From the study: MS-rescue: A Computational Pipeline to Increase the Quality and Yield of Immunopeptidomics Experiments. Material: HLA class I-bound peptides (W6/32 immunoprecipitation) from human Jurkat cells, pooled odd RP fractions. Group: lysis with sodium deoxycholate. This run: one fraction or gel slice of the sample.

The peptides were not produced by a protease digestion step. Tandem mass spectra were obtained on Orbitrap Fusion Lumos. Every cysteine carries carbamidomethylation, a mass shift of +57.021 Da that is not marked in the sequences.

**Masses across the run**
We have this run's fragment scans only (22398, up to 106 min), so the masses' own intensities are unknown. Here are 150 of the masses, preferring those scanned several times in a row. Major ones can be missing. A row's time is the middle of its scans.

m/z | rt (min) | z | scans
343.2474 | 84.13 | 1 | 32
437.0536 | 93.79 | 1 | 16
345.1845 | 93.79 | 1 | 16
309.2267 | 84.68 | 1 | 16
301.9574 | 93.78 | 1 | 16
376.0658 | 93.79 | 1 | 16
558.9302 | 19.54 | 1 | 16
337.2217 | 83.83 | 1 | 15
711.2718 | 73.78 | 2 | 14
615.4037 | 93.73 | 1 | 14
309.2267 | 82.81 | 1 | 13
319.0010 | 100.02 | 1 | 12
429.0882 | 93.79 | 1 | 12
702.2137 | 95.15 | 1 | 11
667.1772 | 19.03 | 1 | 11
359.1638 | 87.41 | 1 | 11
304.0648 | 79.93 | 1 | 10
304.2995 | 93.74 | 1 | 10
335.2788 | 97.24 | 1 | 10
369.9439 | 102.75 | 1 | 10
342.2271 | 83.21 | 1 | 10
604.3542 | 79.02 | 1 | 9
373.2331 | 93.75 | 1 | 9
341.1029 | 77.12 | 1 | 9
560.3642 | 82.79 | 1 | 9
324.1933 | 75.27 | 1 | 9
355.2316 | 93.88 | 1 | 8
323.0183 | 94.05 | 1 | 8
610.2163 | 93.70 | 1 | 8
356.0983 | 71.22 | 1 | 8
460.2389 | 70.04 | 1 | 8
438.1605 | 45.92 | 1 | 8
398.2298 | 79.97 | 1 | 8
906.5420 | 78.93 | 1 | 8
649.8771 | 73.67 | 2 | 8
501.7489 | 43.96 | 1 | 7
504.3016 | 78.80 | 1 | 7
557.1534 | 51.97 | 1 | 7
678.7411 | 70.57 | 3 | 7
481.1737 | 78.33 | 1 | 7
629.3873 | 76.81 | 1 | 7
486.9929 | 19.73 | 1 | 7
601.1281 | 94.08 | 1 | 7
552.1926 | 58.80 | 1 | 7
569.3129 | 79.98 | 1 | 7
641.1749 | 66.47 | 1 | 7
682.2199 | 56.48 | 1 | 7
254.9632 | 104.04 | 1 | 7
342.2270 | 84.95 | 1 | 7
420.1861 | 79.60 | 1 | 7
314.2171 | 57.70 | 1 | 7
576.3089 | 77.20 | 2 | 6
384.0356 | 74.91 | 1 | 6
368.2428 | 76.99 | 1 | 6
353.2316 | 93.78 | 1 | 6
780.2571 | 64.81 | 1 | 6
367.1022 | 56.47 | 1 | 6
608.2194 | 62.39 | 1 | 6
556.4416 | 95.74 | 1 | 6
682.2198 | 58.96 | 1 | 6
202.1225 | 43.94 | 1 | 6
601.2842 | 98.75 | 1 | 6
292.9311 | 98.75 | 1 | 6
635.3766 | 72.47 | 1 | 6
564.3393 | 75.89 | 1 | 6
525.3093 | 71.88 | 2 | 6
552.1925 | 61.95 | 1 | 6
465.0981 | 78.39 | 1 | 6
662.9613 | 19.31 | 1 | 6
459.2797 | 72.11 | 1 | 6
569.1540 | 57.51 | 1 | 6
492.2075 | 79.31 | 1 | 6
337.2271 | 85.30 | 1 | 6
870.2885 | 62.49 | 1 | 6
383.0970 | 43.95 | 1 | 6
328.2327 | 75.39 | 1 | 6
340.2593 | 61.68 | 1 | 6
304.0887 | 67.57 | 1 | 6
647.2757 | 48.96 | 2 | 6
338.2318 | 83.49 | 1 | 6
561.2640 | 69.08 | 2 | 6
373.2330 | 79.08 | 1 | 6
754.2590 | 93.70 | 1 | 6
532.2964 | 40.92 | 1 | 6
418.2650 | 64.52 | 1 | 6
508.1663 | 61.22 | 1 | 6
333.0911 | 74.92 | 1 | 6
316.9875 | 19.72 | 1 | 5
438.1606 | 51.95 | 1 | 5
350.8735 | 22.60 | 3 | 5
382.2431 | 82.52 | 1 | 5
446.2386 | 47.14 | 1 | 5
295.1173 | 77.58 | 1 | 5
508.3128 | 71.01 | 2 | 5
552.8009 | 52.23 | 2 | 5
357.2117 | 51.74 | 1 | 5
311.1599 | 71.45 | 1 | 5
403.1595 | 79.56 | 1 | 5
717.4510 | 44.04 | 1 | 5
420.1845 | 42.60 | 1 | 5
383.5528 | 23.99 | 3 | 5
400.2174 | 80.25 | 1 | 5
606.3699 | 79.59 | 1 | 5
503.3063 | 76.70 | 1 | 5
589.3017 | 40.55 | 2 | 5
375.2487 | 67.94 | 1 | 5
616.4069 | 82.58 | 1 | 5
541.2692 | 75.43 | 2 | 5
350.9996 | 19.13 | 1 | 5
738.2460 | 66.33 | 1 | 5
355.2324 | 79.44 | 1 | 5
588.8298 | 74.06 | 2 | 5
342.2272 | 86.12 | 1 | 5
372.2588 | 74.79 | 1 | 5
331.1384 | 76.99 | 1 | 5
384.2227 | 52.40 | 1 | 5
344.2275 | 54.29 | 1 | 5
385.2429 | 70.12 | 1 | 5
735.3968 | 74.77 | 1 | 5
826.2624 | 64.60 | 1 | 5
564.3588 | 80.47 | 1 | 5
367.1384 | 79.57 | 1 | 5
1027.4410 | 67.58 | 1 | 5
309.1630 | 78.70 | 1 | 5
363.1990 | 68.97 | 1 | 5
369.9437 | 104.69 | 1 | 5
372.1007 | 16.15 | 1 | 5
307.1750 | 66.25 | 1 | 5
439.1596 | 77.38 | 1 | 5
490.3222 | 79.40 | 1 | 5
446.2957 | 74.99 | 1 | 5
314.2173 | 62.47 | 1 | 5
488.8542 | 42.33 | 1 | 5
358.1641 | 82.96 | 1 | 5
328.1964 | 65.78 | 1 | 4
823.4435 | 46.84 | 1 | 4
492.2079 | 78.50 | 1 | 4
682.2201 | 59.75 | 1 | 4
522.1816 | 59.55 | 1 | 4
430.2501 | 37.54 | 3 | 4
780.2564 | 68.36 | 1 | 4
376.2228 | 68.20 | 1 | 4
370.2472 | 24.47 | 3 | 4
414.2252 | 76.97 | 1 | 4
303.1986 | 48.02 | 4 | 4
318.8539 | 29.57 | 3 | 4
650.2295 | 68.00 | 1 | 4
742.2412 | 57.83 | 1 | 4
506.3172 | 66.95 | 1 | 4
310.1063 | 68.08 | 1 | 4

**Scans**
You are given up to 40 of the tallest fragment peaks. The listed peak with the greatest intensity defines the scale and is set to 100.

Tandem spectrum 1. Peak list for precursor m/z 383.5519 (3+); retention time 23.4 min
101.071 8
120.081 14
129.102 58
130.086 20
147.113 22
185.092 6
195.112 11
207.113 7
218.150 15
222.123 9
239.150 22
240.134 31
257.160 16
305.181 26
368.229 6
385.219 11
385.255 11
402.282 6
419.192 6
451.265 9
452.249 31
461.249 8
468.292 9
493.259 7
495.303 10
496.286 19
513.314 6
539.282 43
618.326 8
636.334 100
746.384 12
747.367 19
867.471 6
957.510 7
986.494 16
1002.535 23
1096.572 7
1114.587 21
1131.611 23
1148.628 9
Identified fragments: 147.113: y1 +K, 218.150: y2 +A, 305.181: y3 +S, 452.249: y4 +F, 539.282: y5 +S, 636.334: y6 +P, 257.160: b2 +KQ, 385.255: b3 +K, 513.314: b4 +Q, 1002.535: b9, 129.102: y1-H2O, 130.086: y1-NH3, 618.326: y6-H2O, 746.384: y7-H2O, 747.367: y7-NH3, 239.150: b2-H2O, 240.134: b2-NH3, 120.081: b2-H2O++, 368.229: b3-NH3, 495.303: b4-H2O, 496.286: b4-NH3, 493.259: b9-NH3++, 185.092: int. PS, 385.219: int. QKQ, 419.192: int. PSFS, 101.071: Imm-Q
Match: KQKQPSFSAK
Certainty: 0.99
Close rivals: none close
Protein: Securin (PTTG1, O95997) (or a close relative)

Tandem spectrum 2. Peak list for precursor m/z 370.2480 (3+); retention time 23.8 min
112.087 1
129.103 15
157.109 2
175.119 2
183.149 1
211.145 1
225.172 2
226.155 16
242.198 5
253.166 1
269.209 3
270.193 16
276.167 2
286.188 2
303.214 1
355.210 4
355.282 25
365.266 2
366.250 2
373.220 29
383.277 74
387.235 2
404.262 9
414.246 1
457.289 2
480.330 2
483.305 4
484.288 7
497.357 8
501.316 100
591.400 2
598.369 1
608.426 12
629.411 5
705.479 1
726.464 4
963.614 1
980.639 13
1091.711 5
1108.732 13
Identified fragments: 303.214: y2 +RK, 404.262: y3 +T, 501.316: y4 +P, 629.411: y5 +K, 726.464: y6 +P, 270.193: b2 +RI, 383.277: b3 +L, 480.330: b4 +P, 608.426: b5 +K, 705.479: b6 +P, 129.103: y1-H2O, 286.188: y2-NH3, 387.235: y3-NH3, 483.305: y4-H2O, 484.288: y4-NH3, 253.166: b2-NH3, 365.266: b3-H2O, 366.250: b3-NH3, 591.400: b5-NH3, 242.198: a2, 355.282: a3, 1108.732: prec, 183.149: int. LP-CO, 211.145: int. LP, 226.155: int. PK, 355.210: int. PTR, 112.087: Imm-R-NH3
Match: RILPKPTRK
Certainty: 0.99
Close rivals: none close
Protein: Small ribosomal subunit protein eS7 (RPS7, P62081)

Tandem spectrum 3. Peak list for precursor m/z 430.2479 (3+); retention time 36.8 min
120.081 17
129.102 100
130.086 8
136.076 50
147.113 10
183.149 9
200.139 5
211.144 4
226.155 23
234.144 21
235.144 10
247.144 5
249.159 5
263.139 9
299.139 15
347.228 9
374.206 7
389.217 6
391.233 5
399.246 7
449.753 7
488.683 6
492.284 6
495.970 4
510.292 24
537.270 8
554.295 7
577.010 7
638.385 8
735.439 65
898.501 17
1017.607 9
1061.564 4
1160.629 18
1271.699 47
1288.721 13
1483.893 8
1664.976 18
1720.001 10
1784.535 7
Identified fragments: 147.113: y1 +K, 234.144: y2 +S, 347.228: y3 +L, 510.292: y4 +Y, 638.385: y5 +K, 735.439: y6 +P, 898.501: y7 +Y, 449.753: y7++, 1061.564: y8 +Y, 1160.629: y9 +V, 391.233: b3 +KVY, 554.295: b4 +Y, 129.102: y1-H2O, 130.086: y1-NH3, 492.284: y4-H2O, 211.144: b2-NH3, 374.206: b3-NH3, 537.270: b4-NH3, 1288.721: prec, 226.155: int. PK, 235.144: int. VY-CO, 263.139: int. VY, 389.217: int. YPK, 136.076: Imm-Y
Match: KVYYPKYLSK
Certainty: 0.99
Close rivals: none close
Protein: Motile sperm domain-containing protein 2 (MOSPD2, Q8NHP6)

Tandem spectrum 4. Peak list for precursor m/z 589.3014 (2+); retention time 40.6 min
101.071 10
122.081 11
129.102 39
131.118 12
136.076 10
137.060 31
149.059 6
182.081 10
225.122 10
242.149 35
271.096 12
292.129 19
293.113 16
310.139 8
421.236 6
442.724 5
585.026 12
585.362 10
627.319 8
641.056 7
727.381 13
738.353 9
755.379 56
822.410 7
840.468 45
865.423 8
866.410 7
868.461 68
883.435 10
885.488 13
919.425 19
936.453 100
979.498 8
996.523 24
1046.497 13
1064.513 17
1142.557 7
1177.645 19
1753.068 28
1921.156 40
Identified fragments: 182.081: y1 +Y, 310.139: y2 +Q, 822.410: y6, 936.453: y7 +N, 1064.513: y8 +Q, 242.149: b2 +IQ, 627.319: b5 +NDR, 755.379: b6 +Q, 868.461: b7 +L, 996.523: b8 +Q, 292.129: y2-H2O, 293.113: y2-NH3, 919.425: y7-NH3, 1046.497: y8-H2O, 225.122: b2-NH3, 738.353: b6-NH3, 979.498: b8-NH3, 727.381: a6, 840.468: a7, 101.071: Imm-Q, 136.076: Imm-Y
Match: IQNDRQLQY
Certainty: 0.99
Close rivals: none close
Protein: Tuftelin-interacting protein 11 (TFIP11, Q9UBB9)

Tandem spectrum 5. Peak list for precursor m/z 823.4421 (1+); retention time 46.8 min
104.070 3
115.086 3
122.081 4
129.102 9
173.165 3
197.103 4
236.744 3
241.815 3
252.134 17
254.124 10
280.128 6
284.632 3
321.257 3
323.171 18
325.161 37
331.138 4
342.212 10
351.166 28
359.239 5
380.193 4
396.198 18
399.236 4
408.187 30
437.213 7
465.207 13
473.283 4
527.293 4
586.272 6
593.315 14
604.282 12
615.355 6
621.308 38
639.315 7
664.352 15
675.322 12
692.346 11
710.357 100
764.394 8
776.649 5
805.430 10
Identified fragments: 359.239: y3 +RAL, 473.283: y5 +GG, 615.355: y7 +AA, 280.128: b3 +(-17.03)-QPA, 351.166: b4 +A, 408.187: b5 +G, 465.207: b6 +G, 621.308: b7 +R, 692.346: b8 +A, 399.236: y4-NH3, 527.293: y6-NH3, 604.282: b7-NH3, 675.322: b8-NH3, 252.134: a3, 323.171: a4, 380.193: a5, 437.213: a6, 593.315: a7, 664.352: a8, 805.430: prec-H2O
Match: (-17.03)-QPAAGGRAL
Certainty: 0.99
Close rivals: none close
Protein: POLG alternative reading frame (POLGARF, A0A3B3IS91)

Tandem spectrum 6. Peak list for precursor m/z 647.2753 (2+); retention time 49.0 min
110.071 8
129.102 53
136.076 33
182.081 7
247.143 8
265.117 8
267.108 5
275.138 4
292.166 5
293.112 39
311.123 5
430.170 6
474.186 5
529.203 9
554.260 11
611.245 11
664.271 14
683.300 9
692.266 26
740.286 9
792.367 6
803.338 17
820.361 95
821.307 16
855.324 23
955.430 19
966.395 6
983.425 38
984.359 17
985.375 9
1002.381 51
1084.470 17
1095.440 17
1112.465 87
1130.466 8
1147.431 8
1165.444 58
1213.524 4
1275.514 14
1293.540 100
Identified fragments: 182.081: y1 +Y, 311.123: y2 +E, 474.186: y3 +Y, 611.245: y4 +H, 740.286: y5 +E, 1002.381: y7 +FD, 1165.444: y8 +Y, 292.166: b2 +KY, 554.260: b4 +FD, 683.300: b5 +E, 820.361: b6 +H, 983.425: b7 +Y, 1112.465: b8 +E, 293.112: y2-H2O, 1147.431: y8-H2O, 275.138: b2-NH3, 803.338: b6-NH3, 966.395: b7-NH3, 1095.440: b8-NH3, 792.367: a6, 955.430: a7, 1084.470: a8, 1293.540: prec, 267.108: int. EH, 430.170: int. EHY, 529.203: int. FDEH, 110.071: Imm-H, 136.076: Imm-Y
Match: KYFDEHYEY
Certainty: 0.99
Close rivals: none close
Protein: Cyclin-dependent kinases regulatory subunit 2 (CKS2, P33552)

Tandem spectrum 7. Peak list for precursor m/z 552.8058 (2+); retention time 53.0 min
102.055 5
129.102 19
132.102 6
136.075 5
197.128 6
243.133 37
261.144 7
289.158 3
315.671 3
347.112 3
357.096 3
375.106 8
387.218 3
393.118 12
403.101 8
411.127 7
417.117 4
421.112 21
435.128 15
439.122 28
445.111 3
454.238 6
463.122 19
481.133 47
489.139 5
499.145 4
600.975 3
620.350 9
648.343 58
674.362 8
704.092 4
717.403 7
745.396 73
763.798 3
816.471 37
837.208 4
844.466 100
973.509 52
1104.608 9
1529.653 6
Identified fragments: 132.102: y1 +L, 261.144: y2 +E, 454.238: b4, 648.343: b6 +PP, 745.396: b7 +P, 844.466: b8 +V, 973.509: b9 +E, 243.133: y2-H2O, 315.671: b6-H2O++, 620.350: a6, 717.403: a7, 816.471: a8, 1104.608: prec, 197.128: int. PV, 674.362: int. PREPPP, 102.055: Imm-E
Match: APREPPPVEL
Certainty: 0.99
Close rivals: none close
Protein: Zinc finger and BTB domain-containing protein 17 (ZBTB17, Q13105)

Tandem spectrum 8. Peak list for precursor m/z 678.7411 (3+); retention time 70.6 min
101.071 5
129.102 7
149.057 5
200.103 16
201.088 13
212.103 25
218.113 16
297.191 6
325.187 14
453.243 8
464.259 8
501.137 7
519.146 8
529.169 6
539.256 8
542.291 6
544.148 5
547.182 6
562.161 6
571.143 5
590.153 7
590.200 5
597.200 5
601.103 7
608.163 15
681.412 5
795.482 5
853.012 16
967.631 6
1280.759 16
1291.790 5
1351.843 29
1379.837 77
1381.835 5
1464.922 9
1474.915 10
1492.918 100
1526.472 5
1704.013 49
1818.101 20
Identified fragments: 218.113: y2 +QA, 542.291: y5 +PNI, 967.631: b9, 1280.759: b13, 1379.837: b14 +V, 1492.918: b15 +L, 795.482: b16++ +P, 1704.013: b17 +N, 200.103: y2-H2O, 201.088: y2-NH3, 681.412: b14-H2O++, 1474.915: b15-H2O, 1351.843: a14, 1464.922: a15, 212.103: int. PN, 325.187: int. LPN, 453.243: int. PNIQ, 101.071: Imm-Q
Match: NKLLGKVTIAQGGVLPNIQA
Certainty: 0.90
Close rivals: none close
Protein: Histone H2A type 1 (H2AC11, P0C0S8) (or a close relative)

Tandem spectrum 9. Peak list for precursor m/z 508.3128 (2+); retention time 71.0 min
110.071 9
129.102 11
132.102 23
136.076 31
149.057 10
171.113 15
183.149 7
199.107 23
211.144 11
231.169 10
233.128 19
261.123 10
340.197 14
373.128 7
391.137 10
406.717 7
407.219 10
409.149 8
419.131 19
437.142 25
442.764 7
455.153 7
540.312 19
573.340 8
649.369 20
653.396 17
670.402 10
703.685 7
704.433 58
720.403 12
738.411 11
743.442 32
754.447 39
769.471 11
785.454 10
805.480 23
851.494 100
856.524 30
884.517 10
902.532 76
Identified fragments: 132.102: y1 +L, 231.169: y2 +V, 704.433: y6, 805.480: y7 +T, 902.532: y8 +P, 211.144: b2 +LP, 785.454: b7, 884.517: b8 +V, 442.764: b8++, 183.149: a2, 856.524: a8, 573.340: int. PKTFV
Match: LPTPKTFVL
Certainty: 0.98
Close rivals: none close
Protein: Cell division cycle-associated protein 2 (CDCA2, Q69YH5)

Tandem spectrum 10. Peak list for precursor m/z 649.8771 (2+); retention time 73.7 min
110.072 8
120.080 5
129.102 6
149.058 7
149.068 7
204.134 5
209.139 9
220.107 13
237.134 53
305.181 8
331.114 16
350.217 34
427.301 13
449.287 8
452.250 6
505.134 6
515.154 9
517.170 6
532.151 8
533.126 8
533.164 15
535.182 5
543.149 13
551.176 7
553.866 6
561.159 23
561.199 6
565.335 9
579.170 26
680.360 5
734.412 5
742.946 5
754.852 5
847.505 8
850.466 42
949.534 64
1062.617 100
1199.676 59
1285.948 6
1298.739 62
Identified fragments: 204.134: y2 +GK, 305.181: y3 +T, 452.250: y4 +F, 565.335: y5 +I, 680.360: y6 +D, 850.466: y8 +GI, 949.534: y9 +V, 1062.617: y10 +L, 1199.676: y11 +H, 237.134: b2 +VH, 350.217: b3 +L, 449.287: b4 +V, 734.412: b7 +GID, 847.505: b8 +I, 129.102: y1-H2O, 209.139: a2, 1298.739: prec, 110.072: Imm-H, 120.080: Imm-F
Match: VHLVGIDIFTGK
Certainty: 0.99
Close rivals: none close
Protein: Eukaryotic translation initiation factor 5A-1 (EIF5A, P63241) (or a close relative)

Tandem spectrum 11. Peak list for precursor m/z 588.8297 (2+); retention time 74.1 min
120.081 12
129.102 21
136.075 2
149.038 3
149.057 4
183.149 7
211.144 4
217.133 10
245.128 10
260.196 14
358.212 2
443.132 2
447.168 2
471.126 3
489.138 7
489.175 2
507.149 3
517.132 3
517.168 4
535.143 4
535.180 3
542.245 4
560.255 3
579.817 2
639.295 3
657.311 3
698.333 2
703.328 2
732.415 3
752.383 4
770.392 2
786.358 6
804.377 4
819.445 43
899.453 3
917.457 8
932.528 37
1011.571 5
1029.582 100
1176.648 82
Identified fragments: 260.196: y2 +KL, 732.415: y6, 819.445: y7 +S, 932.528: y8 +I, 1029.582: y9 +P, 245.128: b2 +FP, 358.212: b3 +I, 703.328: b6 +SEE, 804.377: b7 +T, 917.457: b8 +I, 1011.571: y9-H2O, 786.358: b7-H2O, 899.453: b8-H2O, 217.133: a2, 579.817: prec-H2O++, 1176.648: prec, 183.149: int. PI-CO, 211.144: int. PI, 447.168: int. SEET, 657.311: int. PISEET, 120.081: Imm-F
Match: FPISEETIKL
Certainty: 0.99
Close rivals: none close
Protein: Nucleolar RNA helicase 2 (DDX21, Q9NR30) (or a close relative)

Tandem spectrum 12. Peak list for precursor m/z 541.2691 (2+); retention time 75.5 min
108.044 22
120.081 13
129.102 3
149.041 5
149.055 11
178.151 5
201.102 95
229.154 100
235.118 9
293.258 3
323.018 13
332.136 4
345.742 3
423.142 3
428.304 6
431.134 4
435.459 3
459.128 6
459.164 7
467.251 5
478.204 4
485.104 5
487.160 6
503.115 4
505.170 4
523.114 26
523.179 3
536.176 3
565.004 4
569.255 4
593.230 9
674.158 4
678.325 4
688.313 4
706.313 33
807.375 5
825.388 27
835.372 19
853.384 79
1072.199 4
Identified fragments: 229.154: y2 +PL, 235.118: b2 +HP, 478.204: b4 +DQ, 593.230: b5 +D, 706.313: b6 +L, 853.384: b7 +F, 332.136: b3-H2O, 835.372: b7-H2O, 825.388: a7, 569.255: int. PDQDL, 120.081: Imm-F
Match: HPDQDLFPL
Certainty: 0.99
Close rivals: none close
Protein: Oxysterol-binding protein-related protein 5 (OSBPL5, Q9H0X9)

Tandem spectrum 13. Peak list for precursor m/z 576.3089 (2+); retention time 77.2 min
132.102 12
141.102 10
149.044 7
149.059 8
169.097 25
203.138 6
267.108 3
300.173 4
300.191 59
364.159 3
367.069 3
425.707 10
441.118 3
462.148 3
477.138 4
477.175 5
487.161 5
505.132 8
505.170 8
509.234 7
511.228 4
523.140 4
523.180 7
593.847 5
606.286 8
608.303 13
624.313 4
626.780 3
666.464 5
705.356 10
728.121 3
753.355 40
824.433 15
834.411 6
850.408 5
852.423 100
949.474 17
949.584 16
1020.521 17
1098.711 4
Identified fragments: 132.102: y1 +L, 203.138: y2 +A, 300.191: y3 +P, 511.228: b4, 624.313: b5 +L, 753.355: b6 +E, 852.423: b7 +V, 949.474: b8 +P, 1020.521: b9 +A, 834.411: b7-H2O, 824.433: a7, 141.102: int. PA-CO, 169.097: int. PA, 267.108: int. HE, 364.159: int. PHE, 509.234: int. HELE, 606.286: int. PHELE, 705.356: int. PHELEV
Match: FPHELEVPAL
Certainty: 0.99
Close rivals: none close
Protein: Peroxisomal ATPase PEX6 (PEX6, Q13608)

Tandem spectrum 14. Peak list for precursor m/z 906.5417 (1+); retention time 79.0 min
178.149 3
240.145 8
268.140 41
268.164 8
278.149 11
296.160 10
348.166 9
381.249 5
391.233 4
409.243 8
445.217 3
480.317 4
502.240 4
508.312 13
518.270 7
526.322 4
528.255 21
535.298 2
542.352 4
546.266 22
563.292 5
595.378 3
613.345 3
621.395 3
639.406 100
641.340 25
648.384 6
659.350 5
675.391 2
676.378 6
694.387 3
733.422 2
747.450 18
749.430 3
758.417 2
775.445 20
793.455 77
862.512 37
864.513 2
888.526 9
Identified fragments: 542.352: y5, 639.406: y6 +P, 268.140: b2 +(-17.03)-QR, 563.292: b5 +PPT, 676.378: b6 +I, 775.445: b7 +V, 621.395: y6-H2O, 445.217: b4-NH3, 546.266: b5-NH3, 659.350: b6-NH3, 758.417: b7-NH3, 240.145: a2, 535.298: a5, 648.384: a6, 747.450: a7, 888.526: prec-H2O, 278.149: int. PPT-H2O, 296.160: int. PPT, 409.243: int. PPTI, 508.312: int. PPTIV
Match: (-17.03)-QRPPTIVL
Certainty: 0.99
Close rivals: none close
Protein: E3 ubiquitin-protein ligase RLIM (RLIM, Q9NVW2)

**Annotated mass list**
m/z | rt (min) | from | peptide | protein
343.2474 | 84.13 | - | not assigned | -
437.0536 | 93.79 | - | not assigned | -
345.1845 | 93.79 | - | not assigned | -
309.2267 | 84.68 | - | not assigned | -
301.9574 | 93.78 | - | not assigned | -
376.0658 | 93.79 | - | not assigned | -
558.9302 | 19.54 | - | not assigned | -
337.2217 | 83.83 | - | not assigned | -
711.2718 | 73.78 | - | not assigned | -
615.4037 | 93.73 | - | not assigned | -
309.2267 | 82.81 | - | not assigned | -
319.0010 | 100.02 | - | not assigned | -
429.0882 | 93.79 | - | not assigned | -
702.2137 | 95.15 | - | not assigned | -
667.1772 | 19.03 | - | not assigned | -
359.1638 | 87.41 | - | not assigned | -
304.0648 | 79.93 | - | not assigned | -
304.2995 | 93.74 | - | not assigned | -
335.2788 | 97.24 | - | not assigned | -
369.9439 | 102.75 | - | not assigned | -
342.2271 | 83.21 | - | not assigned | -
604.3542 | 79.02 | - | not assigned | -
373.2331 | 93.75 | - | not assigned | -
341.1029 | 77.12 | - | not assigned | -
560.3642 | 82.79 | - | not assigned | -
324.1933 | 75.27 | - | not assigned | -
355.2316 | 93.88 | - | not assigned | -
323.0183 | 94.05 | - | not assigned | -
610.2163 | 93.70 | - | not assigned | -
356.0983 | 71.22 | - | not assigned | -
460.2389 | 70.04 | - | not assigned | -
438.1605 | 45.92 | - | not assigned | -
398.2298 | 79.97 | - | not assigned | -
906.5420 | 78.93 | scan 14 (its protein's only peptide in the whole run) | (-17.03)-QRPPTIVL | RLIM (rests on one peptide)
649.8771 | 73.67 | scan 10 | VHLVGIDIFTGK | EIF5A (or a close relative)
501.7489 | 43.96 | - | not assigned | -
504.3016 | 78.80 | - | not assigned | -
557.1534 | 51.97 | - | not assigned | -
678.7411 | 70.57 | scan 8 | NKLLGKVTIAQGGVLPNIQA | H2AC11 (or a close relative)
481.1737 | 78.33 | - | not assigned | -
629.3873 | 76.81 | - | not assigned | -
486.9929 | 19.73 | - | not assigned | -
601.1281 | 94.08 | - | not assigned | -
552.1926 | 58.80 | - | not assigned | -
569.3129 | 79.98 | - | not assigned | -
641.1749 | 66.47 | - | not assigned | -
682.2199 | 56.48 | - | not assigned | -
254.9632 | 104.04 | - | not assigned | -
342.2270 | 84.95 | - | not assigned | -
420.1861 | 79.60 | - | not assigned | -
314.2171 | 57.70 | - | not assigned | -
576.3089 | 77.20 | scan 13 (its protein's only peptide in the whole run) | FPHELEVPAL | PEX6 (rests on one peptide)
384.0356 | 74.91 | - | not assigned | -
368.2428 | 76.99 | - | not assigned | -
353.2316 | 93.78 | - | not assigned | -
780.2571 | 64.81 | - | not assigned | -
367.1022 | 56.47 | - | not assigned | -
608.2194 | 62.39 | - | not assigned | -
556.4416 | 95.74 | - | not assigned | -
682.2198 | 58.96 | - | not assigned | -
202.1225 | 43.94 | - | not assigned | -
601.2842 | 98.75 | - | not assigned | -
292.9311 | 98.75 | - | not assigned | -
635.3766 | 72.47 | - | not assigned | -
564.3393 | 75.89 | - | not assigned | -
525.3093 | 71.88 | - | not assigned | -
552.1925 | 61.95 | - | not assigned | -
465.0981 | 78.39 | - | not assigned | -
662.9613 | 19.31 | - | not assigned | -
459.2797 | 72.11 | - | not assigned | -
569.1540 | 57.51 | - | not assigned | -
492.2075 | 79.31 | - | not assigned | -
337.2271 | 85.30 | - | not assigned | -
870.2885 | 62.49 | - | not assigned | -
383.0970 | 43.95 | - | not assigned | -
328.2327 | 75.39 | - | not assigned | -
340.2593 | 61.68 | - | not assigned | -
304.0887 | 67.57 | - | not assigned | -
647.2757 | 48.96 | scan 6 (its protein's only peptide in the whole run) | KYFDEHYEY | CKS2 (rests on one peptide)
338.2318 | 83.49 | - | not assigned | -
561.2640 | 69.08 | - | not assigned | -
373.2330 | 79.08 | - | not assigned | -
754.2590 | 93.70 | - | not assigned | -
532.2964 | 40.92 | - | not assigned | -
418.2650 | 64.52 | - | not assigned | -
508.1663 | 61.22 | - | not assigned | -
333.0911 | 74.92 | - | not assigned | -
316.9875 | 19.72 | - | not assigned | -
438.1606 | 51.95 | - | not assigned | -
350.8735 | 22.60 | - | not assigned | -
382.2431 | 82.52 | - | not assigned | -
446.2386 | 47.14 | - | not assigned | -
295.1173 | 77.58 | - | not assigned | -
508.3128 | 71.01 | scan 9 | LPTPKTFVL | CDCA2
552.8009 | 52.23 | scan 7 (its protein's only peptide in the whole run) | APREPPPVEL | ZBTB17 (rests on one peptide)
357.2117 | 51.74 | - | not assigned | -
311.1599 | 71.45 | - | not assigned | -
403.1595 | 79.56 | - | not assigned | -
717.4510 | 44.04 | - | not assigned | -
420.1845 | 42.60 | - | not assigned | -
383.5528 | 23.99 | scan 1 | KQKQPSFSAK | PTTG1 (or a close relative)
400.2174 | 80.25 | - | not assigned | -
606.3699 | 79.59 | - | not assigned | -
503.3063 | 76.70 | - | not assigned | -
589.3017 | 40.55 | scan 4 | IQNDRQLQY | TFIP11
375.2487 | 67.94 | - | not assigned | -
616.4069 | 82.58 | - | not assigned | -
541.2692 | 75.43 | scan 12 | HPDQDLFPL | OSBPL5
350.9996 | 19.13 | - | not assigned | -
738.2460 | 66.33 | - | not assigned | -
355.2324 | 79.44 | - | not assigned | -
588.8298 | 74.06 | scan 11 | FPISEETIKL | DDX21 (or a close relative)
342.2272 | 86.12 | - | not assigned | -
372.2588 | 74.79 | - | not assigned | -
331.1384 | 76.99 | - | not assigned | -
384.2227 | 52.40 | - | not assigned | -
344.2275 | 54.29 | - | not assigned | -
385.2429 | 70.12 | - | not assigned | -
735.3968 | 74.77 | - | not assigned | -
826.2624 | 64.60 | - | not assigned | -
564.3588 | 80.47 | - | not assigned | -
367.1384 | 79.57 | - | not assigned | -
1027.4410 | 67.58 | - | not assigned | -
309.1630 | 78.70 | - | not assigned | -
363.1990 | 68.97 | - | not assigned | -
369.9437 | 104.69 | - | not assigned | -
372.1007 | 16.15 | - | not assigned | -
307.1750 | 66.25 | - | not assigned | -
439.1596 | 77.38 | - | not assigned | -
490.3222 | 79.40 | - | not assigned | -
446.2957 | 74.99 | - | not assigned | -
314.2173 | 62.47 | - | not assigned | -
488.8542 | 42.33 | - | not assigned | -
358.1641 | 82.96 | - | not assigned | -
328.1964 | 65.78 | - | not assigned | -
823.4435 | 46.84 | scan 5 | (-17.03)-QPAAGGRAL | POLGARF
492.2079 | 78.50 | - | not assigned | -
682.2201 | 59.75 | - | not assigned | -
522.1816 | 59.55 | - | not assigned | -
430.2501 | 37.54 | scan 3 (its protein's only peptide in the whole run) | KVYYPKYLSK | MOSPD2 (rests on one peptide)
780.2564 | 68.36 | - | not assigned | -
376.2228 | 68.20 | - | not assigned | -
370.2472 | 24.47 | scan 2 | RILPKPTRK | RPS7
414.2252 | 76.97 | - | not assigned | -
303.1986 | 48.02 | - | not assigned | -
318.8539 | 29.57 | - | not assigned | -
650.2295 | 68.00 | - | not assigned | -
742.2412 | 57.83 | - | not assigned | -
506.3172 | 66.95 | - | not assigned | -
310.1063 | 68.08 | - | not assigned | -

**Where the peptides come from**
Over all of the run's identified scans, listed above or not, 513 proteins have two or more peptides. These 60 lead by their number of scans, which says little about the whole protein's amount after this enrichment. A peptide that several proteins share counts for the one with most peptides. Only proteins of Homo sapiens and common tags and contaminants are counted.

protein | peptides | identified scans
Histone H1.5 (H1-5, P16401) | 90 | 134
Histone H1.3 (H1-3, P16402) | 37 | 50
Histone H2B type 1-C/E/F/G/I (H2BC4, P62807) (or a close relative) | 25 | 42
Histone H2A type 1 (H2AC11, P0C0S8) (or a close relative) | 22 | 39
Histone H4 (H4C1, P62805) | 18 | 35
Prothymosin alpha (PTMA, P06454) | 12 | 15
Albumin (ALB, P02768) | 9 | 14
Large ribosomal subunit protein uL2 (RPL8, P62917) | 7 | 14
Histone H3.1 (H3C1, P68431) (or a close relative) | 9 | 12
Histone H1.4 (H1-4, P10412) | 7 | 12
Eukaryotic translation initiation factor 5A-1 (EIF5A, P63241) (or a close relative) | 2 | 12
Heterogeneous nuclear ribonucleoprotein A3 (HNRNPA3, P51991) | 7 | 11
Ubiquitin-ribosomal protein eL40 fusion protein (UBA52, P62987) (or a close relative) | 3 | 11
Histone H1.2 (H1-2, P16403) | 7 | 10
Histone H2B type 1-K (H2BC12, O60814) (or a close relative) | 5 | 10
Small ribosomal subunit protein eS7 (RPS7, P62081) | 5 | 10
Actin, cytoplasmic 2 (ACTG1, P63261) (or a close relative) | 4 | 10
Ubiquitin-conjugating enzyme E2 T (UBE2T, Q9NPD8) | 3 | 10
Filamin-A (FLNA, P21333) | 7 | 9
Fatty acid synthase (FASN, P49327) | 7 | 9
Hemoglobin subunit alpha (HBA1, P69905) | 5 | 9
cAMP-dependent protein kinase type I-beta regulatory subunit (PRKAR1B, P31321) (or a close relative) | 4 | 9
Targeting protein for Xklp2 (TPX2, Q9ULW0) | 4 | 9
Structural maintenance of chromosomes protein 4 (SMC4, Q9NTJ3) | 6 | 8
DNA-dependent protein kinase catalytic subunit (PRKDC, P78527) | 6 | 8
T-complex protein 1 subunit theta (CCT8, P50990) | 5 | 8
BOS complex subunit NOMO1 (NOMO1, Q15155) (or a close relative) | 4 | 8
GMP synthase [glutamine-hydrolyzing] (GMPS, P49915) | 4 | 8
U5 small nuclear ribonucleoprotein 200 kDa helicase (SNRNP200, O75643) | 4 | 8
Small ribosomal subunit protein uS14 (RPS29, P62273) | 3 | 8
Pre-mRNA-processing-splicing factor 8 (PRPF8, Q6P2Q9) | 5 | 7
E3 ubiquitin-protein ligase TRIP12 (TRIP12, Q14669) | 5 | 7
Ketimine reductase mu-crystallin (CRYM, Q14894) | 4 | 7
KIF-binding protein (KIFBP, Q96EK5) | 3 | 7
Mitotic checkpoint protein BUB3 (BUB3, O43684) | 3 | 7
26S proteasome non-ATPase regulatory subunit 8 (PSMD8, P48556) | 3 | 7
High mobility group protein B1 (HMGB1, P09429) (or a close relative) | 2 | 7
Metastasis-associated protein MTA2 (MTA2, O94776) | 5 | 6
Hemoglobin subunit beta (HBB, P68871) | 5 | 6
Mortality factor 4-like protein 1 (MORF4L1, Q9UBU8) | 5 | 6
NADH dehydrogenase [ubiquinone] 1 beta subcomplex subunit 4 (NDUFB4, O95168) | 4 | 6
Lysine-specific histone demethylase 1A (KDM1A, O60341) | 4 | 6
Vimentin (VIM, P08670) | 4 | 6
SWI/SNF-related matrix-associated actin-dependent regulator of chromatin subfamily D member 2 (SMARCD2, Q92925) | 4 | 6
FACT complex subunit SSRP1 (SSRP1, Q08945) | 4 | 6
Integrin alpha-4 (ITGA4, P13612) | 3 | 6
Mitotic checkpoint serine/threonine-protein kinase BUB1 beta (BUB1B, O60566) | 3 | 6
Histone H2A.Z (H2AZ1, P0C0S5) | 3 | 6
Adenosine 5'-monophosphoramidase HINT1 (HINT1, P49773) | 3 | 6
Tubulin alpha-1A chain (TUBA1A, Q71U36) (or a close relative) | 3 | 6
Histone H2A type 1-J (H2AC14, Q99878) | 3 | 6
Large ribosomal subunit protein eL30 (RPL30, P62888) | 2 | 6
Nucleolar RNA helicase 2 (DDX21, Q9NR30) | 2 | 6
Tuftelin-interacting protein 11 (TFIP11, Q9UBB9) | 2 | 6
Ubiquitin-conjugating enzyme E2 D2 (UBE2D2, P62837) | 2 | 6
Retinoblastoma-associated protein (RB1, P06400) | 5 | 5
Rap guanine nucleotide exchange factor 6 (RAPGEF6, Q8TEU7) | 5 | 5
116 kDa U5 small nuclear ribonucleoprotein component (EFTUD2, Q15029) | 5 | 5
Calreticulin (CALR, P27797) | 5 | 5
Nuclear pore complex protein Nup205 (NUP205, Q92621) | 5 | 5